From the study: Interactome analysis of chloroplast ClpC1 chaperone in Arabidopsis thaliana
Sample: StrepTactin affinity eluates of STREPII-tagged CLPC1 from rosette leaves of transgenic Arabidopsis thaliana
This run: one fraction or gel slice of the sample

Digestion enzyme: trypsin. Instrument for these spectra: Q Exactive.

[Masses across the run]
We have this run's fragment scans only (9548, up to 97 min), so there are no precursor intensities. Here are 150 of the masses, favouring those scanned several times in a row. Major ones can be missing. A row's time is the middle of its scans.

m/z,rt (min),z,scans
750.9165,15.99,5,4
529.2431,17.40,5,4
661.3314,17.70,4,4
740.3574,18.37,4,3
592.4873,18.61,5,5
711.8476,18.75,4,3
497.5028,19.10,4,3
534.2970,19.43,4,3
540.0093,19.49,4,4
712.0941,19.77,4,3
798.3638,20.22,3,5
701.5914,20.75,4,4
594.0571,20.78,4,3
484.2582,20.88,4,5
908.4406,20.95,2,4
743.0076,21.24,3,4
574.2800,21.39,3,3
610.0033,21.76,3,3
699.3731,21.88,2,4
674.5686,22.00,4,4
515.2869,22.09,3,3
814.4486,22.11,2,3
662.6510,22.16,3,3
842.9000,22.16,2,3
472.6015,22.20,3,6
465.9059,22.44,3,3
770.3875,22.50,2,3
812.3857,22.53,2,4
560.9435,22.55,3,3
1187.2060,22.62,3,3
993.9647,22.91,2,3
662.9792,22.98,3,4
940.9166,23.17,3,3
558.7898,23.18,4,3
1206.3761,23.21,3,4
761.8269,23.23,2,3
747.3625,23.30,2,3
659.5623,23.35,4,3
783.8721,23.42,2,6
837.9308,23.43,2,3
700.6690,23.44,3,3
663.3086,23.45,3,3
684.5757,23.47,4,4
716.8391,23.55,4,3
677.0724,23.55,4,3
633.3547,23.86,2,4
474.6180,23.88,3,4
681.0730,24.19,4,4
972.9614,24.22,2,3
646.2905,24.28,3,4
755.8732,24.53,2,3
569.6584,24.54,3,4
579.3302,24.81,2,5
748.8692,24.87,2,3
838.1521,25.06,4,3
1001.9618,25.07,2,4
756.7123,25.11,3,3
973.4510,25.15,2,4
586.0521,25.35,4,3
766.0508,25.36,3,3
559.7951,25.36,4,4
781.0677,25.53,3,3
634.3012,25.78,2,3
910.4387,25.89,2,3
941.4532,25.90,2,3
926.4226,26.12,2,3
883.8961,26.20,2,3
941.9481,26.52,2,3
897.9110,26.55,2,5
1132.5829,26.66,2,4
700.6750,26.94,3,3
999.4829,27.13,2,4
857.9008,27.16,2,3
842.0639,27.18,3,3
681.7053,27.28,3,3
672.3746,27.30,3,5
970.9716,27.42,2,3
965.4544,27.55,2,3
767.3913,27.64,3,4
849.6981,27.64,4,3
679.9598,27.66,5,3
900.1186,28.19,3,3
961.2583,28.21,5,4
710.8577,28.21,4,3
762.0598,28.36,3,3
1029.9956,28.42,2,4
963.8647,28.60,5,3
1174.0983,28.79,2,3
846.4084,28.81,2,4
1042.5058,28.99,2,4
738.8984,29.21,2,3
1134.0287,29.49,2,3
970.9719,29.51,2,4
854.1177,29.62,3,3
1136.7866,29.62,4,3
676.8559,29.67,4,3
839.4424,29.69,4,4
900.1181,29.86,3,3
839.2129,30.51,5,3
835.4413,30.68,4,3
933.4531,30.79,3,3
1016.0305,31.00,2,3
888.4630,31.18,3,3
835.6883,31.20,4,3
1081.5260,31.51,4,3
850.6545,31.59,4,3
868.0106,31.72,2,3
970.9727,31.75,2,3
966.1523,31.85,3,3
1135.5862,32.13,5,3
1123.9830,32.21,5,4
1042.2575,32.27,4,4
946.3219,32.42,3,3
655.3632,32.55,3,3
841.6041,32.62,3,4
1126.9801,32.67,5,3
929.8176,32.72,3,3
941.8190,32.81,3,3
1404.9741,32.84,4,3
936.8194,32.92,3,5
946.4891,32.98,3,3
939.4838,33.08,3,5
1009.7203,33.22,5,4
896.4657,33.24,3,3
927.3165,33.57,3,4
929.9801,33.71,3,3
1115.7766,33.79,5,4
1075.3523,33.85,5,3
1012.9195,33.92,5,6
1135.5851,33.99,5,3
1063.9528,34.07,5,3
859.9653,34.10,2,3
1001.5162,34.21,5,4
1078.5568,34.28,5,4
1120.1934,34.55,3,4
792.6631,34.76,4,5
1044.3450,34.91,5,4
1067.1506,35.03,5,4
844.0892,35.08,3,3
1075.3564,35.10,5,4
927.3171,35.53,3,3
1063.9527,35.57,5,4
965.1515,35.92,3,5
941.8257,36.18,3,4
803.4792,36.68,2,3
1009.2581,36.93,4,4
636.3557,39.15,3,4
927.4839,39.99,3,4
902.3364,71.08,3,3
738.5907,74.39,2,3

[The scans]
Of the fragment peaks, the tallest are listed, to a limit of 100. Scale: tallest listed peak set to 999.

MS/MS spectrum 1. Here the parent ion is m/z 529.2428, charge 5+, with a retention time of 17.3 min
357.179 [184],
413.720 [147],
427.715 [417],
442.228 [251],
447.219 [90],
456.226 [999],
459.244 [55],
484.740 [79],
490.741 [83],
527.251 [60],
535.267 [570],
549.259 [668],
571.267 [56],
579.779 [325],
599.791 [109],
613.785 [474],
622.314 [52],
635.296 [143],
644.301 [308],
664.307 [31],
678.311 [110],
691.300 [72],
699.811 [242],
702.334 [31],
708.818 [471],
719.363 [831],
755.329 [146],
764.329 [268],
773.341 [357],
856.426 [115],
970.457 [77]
Shortlist:
1. RRPGGGSGEGWEEESTNHPYHFR (prob. 99%)
Fragment assignments:
459.244: y3
622.314: y4
719.363: y5
856.426: y6
970.457: y7
579.779: y9(2+)
644.301: y10(2+)
708.818: y11(2+)
773.341: y12(2+)
427.715: b9(2+)
456.226: b10(2+)
549.259: b11(2+)
613.785: b12(2+)
678.311: b13(2+)
442.228: y3-NH3
702.334: y5-NH3
527.251: y8-H2O(2+)
571.267: y9-NH3(2+)
635.296: y10-H2O(2+)
699.811: y11-H2O(2+)
764.329: y12-H2O(2+)
447.219: b10-H2O(2+)

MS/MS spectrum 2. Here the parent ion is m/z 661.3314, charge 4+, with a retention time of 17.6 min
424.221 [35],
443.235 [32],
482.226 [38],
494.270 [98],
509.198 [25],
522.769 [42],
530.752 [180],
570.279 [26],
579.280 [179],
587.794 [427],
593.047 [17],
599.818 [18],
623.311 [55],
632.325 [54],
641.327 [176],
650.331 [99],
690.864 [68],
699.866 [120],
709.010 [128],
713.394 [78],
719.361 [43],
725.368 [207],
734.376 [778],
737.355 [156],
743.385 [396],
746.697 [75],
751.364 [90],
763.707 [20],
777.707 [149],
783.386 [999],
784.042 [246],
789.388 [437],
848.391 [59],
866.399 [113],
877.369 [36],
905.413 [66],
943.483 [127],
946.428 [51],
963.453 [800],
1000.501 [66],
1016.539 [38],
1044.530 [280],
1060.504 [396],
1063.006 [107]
Shortlist:
1. GQQAPRPAHTPGTVSPPPENEATFR (prob. 99%)
Fragment assignments:
494.270: y4
623.311: y5
737.355: y6
866.399: y7
963.453: y8
482.226: y8(2+)
1060.504: y9
530.752: y9(2+)
579.280: y10(2+)
751.364: y14(2+)
943.483: b9
1044.530: b10
522.769: b10(2+)
650.331: b13(2+)
699.866: b14(2+)
743.385: b15(2+)
848.391: y7-H2O
946.428: y8-NH3
570.279: y10-H2O(2+)
789.388: b8-NH3
641.327: b13-H2O(2+)
690.864: b14-H2O(2+)
734.376: b15-H2O(2+)
783.386: b16-NH3(2+)
1016.539: a10

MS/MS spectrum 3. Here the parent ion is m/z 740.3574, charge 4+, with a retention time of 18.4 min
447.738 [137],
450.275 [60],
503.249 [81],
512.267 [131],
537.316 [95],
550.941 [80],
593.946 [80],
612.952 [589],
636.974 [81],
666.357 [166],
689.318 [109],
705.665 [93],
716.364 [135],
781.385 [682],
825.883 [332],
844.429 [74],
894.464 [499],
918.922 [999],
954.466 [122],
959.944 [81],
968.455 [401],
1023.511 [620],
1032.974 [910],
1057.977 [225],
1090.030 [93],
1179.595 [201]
Shortlist:
1. KGGLSTGDKPGGEHAEEEGVEIDESKFR (prob. 90%)
Fragment assignments:
450.275: y3
537.316: y4
666.357: y5
781.385: y6
894.464: y7
447.738: y7(2+)
1023.511: y8
512.267: y8(2+)
1179.595: y10
1057.977: y19(2+)
705.665: y19(3+)
716.364: b8
825.883: b17(2+)
593.946: b18(3+)
918.922: b19(2+)
612.952: b19(3+)
968.455: b20(2+)
1032.974: b21(2+)
503.249: y8-H2O(2+)
959.944: b20-NH3(2+)

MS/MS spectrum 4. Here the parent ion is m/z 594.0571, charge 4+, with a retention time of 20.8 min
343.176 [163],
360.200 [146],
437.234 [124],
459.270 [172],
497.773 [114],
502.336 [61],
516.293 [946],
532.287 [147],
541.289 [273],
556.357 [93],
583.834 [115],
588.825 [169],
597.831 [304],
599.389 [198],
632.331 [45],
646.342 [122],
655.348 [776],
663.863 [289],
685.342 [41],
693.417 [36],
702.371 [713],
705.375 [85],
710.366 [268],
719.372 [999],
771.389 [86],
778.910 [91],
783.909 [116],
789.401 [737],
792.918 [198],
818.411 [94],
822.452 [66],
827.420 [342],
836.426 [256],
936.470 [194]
Shortlist:
1. RLTGKHETASIDQFSWGVANR (prob. 99%)
Fragment assignments:
360.200: y3
459.270: y4
516.293: y5
702.371: y6
789.401: y7
936.470: y8
556.357: b5
693.417: b6
822.452: b7
497.773: b9(2+)
541.289: b10(2+)
597.831: b11(2+)
655.348: b12(2+)
437.234: b12(3+)
719.372: b13(2+)
792.918: b14(2+)
836.426: b15(2+)
343.176: y3-NH3
685.342: y6-NH3
771.389: y7-H2O
532.287: b10-H2O(2+)
588.825: b11-H2O(2+)
646.342: b12-H2O(2+)
710.366: b13-H2O(2+)
783.909: b14-H2O(2+)
827.420: b15-H2O(2+)

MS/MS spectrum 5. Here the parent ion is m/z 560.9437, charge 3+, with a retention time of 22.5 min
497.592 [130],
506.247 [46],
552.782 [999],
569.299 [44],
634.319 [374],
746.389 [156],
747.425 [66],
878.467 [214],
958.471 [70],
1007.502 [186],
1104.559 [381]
Shortlist:
1. DGQLYPEMIKETEK (prob. 90%)
Fragment assignments:
506.247: y4
747.425: y6
878.467: y7
1007.502: y8
1104.559: y9
552.782: y9(2+)
634.319: y10(2+)

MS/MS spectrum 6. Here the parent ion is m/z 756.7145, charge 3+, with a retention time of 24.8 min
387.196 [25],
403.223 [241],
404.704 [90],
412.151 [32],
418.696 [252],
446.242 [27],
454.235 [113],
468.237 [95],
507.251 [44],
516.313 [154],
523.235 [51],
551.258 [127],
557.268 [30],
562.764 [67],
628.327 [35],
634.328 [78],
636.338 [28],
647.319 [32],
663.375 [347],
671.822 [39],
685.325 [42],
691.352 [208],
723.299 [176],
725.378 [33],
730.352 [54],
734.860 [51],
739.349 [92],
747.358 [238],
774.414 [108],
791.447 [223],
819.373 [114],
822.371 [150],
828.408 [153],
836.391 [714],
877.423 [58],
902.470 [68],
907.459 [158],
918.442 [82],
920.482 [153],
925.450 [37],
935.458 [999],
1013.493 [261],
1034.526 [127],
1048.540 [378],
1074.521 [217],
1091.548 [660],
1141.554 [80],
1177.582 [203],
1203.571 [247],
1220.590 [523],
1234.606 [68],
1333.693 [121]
Shortlist:
1. LHHLHHC[+57.0215]RENQC[+57.0215]TSVLVK (prob. 55%)
2. none of these (prob. 45%)
Fragment assignments:
1048.540: y9
1177.582: y10
1333.693: y11
747.358: y12(2+)
935.458: b7
1091.548: b8
1220.590: b9
1074.521: b8-NH3
1203.571: b9-NH3

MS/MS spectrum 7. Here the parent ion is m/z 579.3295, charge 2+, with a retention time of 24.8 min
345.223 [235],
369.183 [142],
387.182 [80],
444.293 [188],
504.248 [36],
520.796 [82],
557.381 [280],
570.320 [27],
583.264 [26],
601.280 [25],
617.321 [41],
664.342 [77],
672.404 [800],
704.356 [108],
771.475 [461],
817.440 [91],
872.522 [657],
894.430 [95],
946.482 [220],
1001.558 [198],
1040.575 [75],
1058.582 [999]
Shortlist:
1. VGETVDLVGLR (prob. 99%)
Fragment assignments:
345.223: y3
444.293: y4
557.381: y5
672.404: y6
771.475: y7
872.522: y8
1001.558: y9
1058.582: y10
387.182: b4
601.280: b6
1040.575: y10-H2O
520.796: y10-H2O(2+)
369.183: b4-H2O
583.264: b6-H2O
570.320: precursor-H2O(2+)

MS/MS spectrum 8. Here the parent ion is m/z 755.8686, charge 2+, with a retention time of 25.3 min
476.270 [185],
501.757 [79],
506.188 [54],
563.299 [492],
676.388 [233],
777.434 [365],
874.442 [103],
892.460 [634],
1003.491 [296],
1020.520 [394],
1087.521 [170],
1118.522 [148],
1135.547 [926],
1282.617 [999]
Shortlist:
1. EVFDQDTISSLEK (prob. 99%)
Fragment assignments:
476.270: y4
563.299: y5
676.388: y6
777.434: y7
892.460: y8
1020.520: y9
1135.547: y10
1282.617: y11
874.442: y8-H2O
1003.491: y9-NH3
501.757: y9-H2O(2+)
1118.522: y10-NH3
506.188: internal FDQD

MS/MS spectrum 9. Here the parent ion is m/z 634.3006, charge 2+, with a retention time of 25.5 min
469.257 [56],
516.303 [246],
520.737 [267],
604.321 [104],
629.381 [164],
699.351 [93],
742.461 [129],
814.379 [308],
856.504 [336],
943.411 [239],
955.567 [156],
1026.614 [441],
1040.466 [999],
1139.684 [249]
Shortlist:
1. NLPEDTEFFR (prob. 99%)
Fragment assignments:
469.257: y3
699.351: y5
814.379: y6
943.411: y7
1040.466: y8
520.737: y8(2+)
Another precursor seems to contribute: KLAVNLIPFPR (2+), giving y5 629.381, y6 742.461, y7 856.504, y8 955.567, y9 1026.614

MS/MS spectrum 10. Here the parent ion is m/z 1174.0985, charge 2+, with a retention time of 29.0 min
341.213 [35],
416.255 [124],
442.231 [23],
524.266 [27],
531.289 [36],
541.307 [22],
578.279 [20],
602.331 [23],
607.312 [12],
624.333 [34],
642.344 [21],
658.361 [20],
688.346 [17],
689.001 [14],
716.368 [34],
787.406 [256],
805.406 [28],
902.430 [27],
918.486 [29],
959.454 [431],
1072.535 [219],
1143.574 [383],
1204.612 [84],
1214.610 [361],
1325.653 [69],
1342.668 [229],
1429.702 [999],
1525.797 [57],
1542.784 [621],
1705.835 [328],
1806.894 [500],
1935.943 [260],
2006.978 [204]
Shortlist:
1. VQLAETYLSQAALGDANADAIGR (prob. 99%)
Fragment assignments:
416.255: y4
531.289: y5
602.331: y6
716.368: y7
787.406: y8
902.430: y9
959.454: y10
1072.535: y11
1143.574: y12
1214.610: y13
1342.668: y14
1429.702: y15
1542.784: y16
1705.835: y17
1806.894: y18
1935.943: y19
2006.978: y20
341.213: b3
642.344: b6
805.406: b7
918.486: b8
1204.612: b11
1325.653: y14-NH3
524.266: b5-NH3
624.333: b6-H2O
442.231: internal QLAE

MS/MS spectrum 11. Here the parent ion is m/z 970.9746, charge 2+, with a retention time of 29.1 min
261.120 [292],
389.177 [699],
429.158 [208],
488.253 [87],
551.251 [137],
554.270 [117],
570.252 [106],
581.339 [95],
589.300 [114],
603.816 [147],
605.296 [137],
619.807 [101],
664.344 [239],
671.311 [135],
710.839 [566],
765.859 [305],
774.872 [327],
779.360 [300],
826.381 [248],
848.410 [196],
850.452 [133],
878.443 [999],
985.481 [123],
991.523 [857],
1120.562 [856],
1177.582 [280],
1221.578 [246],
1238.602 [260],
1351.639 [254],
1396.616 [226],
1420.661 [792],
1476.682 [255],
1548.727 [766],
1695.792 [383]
Shortlist:
1. LGEHNIDVLEGNEQFIN (prob. 99%)
Fragment assignments:
551.251: b5
664.344: b6
779.360: b7
878.443: b8
991.523: b9
1120.562: b10
1177.582: b11
589.300: b11(2+)
1420.661: b13
710.839: b13(2+)
1548.727: b14
774.872: b14(2+)
1695.792: b15
848.410: b15(2+)
765.859: b14-H2O(2+)

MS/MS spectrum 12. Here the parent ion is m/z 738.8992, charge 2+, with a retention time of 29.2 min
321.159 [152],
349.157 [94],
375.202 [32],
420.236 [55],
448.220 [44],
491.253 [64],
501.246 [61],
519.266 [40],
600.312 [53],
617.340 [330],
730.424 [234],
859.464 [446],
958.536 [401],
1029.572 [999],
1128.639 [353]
Shortlist:
1. GSGFVAVEIPFTPR (prob. 90%)
Fragment assignments:
617.340: y5
730.424: y6
859.464: y7
958.536: y8
1029.572: y9
1128.639: y10
448.220: b5
501.246: b6-H2O
600.312: b7-H2O
375.202: internal GFVA

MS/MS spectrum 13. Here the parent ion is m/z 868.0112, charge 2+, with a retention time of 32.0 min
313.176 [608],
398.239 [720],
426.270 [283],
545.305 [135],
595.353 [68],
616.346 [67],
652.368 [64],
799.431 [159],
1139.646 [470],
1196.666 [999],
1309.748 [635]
Shortlist:
1. IAQIIGPVLDVAFPPGK (prob. 90%)
Fragment assignments:
398.239: y4
545.305: y5
616.346: y6
1139.646: y11
1196.666: y12
1309.748: y13
426.270: b4

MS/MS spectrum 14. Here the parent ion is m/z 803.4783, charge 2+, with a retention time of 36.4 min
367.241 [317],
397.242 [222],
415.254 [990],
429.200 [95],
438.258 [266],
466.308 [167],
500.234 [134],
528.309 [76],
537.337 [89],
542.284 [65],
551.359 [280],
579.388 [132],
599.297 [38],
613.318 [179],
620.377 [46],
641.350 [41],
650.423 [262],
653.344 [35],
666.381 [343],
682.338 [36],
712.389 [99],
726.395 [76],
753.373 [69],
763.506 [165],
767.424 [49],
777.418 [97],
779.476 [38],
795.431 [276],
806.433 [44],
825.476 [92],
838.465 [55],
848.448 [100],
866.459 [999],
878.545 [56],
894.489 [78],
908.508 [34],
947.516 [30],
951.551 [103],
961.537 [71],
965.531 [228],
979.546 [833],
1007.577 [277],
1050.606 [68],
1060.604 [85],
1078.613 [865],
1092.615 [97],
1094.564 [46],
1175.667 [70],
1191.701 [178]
Shortlist:
1. VLPGVIALDEAIPVTV (prob. 99%)
Fragment assignments:
415.254: y4
367.241: b4
466.308: b5
579.388: b6
650.423: b7
763.506: b8
878.545: b9
1007.577: b10
1078.613: b11
1191.701: b12
397.242: y4-H2O
1060.604: b11-H2O
429.200: internal ALDE
551.359: internal PGVIAL

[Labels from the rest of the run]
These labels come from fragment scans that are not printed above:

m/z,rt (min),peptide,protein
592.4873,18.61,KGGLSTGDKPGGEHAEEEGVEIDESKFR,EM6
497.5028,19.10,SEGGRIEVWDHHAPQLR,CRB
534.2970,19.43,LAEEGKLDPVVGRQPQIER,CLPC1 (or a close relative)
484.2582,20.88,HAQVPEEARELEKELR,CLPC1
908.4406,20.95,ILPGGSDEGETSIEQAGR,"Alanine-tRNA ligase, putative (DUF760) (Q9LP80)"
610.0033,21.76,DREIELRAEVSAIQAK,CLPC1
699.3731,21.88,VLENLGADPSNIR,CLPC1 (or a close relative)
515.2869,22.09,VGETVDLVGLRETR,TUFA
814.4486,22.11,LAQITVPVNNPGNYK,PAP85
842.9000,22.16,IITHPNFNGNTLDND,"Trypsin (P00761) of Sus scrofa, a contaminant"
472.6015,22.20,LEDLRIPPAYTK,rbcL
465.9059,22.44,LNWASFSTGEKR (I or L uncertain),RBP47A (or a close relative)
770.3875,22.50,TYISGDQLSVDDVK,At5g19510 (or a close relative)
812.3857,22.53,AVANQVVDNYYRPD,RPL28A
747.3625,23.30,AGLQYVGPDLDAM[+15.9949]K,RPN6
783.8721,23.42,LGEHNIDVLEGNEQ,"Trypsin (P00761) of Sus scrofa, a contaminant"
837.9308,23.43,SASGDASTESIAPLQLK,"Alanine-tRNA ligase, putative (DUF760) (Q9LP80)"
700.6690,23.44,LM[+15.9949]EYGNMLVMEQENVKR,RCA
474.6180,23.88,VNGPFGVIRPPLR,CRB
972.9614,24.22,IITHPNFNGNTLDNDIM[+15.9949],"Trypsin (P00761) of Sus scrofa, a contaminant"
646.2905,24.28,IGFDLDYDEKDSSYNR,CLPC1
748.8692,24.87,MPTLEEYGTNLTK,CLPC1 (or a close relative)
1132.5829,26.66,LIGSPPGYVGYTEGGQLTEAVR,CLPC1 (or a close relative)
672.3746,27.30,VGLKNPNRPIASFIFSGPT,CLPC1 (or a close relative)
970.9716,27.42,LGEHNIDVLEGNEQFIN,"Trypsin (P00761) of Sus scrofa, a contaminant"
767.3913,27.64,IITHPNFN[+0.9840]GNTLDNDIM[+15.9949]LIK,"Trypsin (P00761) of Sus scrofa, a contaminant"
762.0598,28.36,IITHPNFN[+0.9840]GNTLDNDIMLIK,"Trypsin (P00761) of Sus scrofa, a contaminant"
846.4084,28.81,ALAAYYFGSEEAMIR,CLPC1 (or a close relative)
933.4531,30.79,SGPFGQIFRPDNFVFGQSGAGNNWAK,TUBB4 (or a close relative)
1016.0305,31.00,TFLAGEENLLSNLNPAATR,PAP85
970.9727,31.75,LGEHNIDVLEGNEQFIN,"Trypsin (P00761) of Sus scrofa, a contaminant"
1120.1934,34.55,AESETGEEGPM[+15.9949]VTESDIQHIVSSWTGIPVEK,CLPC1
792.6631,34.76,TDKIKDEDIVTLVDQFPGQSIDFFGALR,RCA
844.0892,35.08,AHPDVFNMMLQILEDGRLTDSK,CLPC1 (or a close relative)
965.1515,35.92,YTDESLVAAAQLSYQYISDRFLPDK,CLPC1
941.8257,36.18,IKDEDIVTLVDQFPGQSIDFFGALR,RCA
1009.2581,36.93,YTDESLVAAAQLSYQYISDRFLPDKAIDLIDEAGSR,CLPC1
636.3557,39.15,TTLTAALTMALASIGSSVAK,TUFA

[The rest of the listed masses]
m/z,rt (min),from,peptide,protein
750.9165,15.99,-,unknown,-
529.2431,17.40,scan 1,RRPGGGSGEGWEEESTNHPYHFR,PAP85
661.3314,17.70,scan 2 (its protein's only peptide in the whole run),GQQAPRPAHTPGTVSPPPENEATFR,At1g32710 (rests on one peptide)
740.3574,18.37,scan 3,KGGLSTGDKPGGEHAEEEGVEIDESKFR,EM6
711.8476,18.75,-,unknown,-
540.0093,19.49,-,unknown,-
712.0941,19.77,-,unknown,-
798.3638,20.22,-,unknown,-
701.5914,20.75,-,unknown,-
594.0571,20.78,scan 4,RLTGKHETASIDQFSWGVANR,GLN2
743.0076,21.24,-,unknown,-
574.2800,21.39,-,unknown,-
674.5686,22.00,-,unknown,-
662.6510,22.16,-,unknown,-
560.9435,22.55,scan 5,DGQLYPEMIKETEK,OBAP1A
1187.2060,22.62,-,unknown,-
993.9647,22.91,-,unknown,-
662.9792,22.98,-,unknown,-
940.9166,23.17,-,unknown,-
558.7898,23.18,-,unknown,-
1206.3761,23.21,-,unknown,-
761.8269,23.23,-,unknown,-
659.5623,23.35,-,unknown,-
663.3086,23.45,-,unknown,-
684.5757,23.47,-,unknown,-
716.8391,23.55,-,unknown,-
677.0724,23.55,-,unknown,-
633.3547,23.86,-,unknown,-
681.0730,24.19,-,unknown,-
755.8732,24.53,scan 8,EVFDQDTISSLEK,SWAP1
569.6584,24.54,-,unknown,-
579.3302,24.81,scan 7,VGETVDLVGLR,TUFA
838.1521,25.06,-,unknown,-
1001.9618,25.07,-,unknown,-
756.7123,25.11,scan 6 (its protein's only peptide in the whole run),LHHLHHC[+57.0215]RENQC[+57.0215]TSVLVK (uncertain),"hypothetical protein (A0A7G2EU65), if the peptide is right (rests on one peptide)"
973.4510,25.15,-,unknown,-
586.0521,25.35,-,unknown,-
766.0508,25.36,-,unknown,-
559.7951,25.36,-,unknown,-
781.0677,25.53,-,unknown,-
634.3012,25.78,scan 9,NLPEDTEFFR,BAM3
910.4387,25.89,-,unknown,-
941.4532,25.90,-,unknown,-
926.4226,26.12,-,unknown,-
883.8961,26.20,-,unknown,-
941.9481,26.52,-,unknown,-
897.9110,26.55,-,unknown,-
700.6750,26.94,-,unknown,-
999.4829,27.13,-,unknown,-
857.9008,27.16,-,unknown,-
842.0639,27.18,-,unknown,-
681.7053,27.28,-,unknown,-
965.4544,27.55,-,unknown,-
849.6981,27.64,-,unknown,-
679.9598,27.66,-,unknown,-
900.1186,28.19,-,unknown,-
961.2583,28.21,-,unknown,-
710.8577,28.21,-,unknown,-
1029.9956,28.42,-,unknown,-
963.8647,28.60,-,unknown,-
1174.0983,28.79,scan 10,VQLAETYLSQAALGDANADAIGR,RCA
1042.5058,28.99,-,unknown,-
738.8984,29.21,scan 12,GSGFVAVEIPFTPR,CLPC1 (or a close relative)
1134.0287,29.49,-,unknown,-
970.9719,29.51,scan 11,LGEHNIDVLEGNEQFIN,"Trypsin (P00761) of Sus scrofa, a contaminant"
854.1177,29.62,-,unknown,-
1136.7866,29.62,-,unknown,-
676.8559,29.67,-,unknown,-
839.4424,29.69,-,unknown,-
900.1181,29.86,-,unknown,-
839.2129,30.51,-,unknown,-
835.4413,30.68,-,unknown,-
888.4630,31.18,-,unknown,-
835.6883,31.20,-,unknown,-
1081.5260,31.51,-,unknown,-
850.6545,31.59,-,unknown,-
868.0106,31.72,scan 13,IAQIIGPVLDVAFPPGK,atpB
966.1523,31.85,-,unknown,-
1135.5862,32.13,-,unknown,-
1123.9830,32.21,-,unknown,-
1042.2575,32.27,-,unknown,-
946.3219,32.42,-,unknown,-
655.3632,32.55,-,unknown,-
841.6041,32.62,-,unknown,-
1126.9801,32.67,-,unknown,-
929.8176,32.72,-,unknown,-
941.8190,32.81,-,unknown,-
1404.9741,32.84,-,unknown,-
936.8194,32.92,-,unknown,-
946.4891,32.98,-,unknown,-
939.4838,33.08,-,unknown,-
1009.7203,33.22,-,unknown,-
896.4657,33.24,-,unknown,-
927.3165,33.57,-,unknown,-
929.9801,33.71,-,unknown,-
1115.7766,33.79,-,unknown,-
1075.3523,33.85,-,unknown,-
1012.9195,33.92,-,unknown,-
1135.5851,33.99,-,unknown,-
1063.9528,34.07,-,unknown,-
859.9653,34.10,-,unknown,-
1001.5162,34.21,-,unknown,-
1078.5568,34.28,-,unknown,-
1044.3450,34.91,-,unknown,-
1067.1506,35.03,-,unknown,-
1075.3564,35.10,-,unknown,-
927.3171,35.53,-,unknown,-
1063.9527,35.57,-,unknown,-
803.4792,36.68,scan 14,VLPGVIALDEAIPVTV,PGK1
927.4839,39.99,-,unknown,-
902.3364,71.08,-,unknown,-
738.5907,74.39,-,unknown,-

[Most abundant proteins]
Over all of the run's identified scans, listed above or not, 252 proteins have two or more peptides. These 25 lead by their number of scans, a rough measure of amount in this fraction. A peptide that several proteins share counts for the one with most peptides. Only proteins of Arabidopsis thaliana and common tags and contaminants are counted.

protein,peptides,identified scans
"Chaperone protein ClpC1, chloroplastic (CLPC1, Q9FI56)",78,436
"Ribulose bisphosphate carboxylase/oxygenase activase, chloroplastic (RCA, P10896)",23,84
"Trypsin (P00761, Sus scrofa), a common contaminant",21,82
"Elongation factor Tu, chloroplastic (TUFA, P17745)",25,64
"Ribulose bisphosphate carboxylase large chain (rbcL, O03042)",23,59
"ATP synthase subunit alpha, chloroplastic (atpA, P56757)",27,43
"Tubulin beta-4 chain (TUBB4, P24636)",18,42
"Elongation factor 1-alpha 1 (A1, P0DH99)",18,42
"Vicilin-like seed storage protein At3g22640 (PAP85, Q9LUJ7)",22,40
"12S seed storage protein CRC (CRC, Q96318)",26,39
"Tubulin alpha-2 chain (TUBA2, B9DGT7)",18,34
"Polyadenylate-binding protein RBP47A (RBP47A, F4I3B3)",10,34
"ATP synthase subunit beta, chloroplastic (atpB, P19366)",20,30
"12S seed storage protein CRB (CRB, P15456)",15,30
"12S seed storage protein CRA1 (CRA1, P15455)",18,29
"5'-adenylylsulfate reductase 2, chloroplastic (APR2, P92981)",17,28
"Beta-amylase 3, chloroplastic (BAM3, O23553)",18,27
"Alanine-tRNA ligase, putative (DUF760) (At1g48450, Q9LP80)",18,26
"Phosphoglycerate kinase 1, chloroplastic (PGK1, Q9LD57)",17,24
"Eukaryotic initiation factor 4A-2 (TIF4A-2, P41377)",10,23
"Actin-7 (ACT7, P53492)",11,22
"Transketolase-1, chloroplastic (TKL-1, Q8RWV0)",14,19
"Biotin carboxylase, chloroplastic (CAC2, O04983)",13,18
"Catalase-3 (CAT3, Q42547)",9,18
"S-adenosylmethionine synthase 4 (METK4, Q9LUT2)",12,17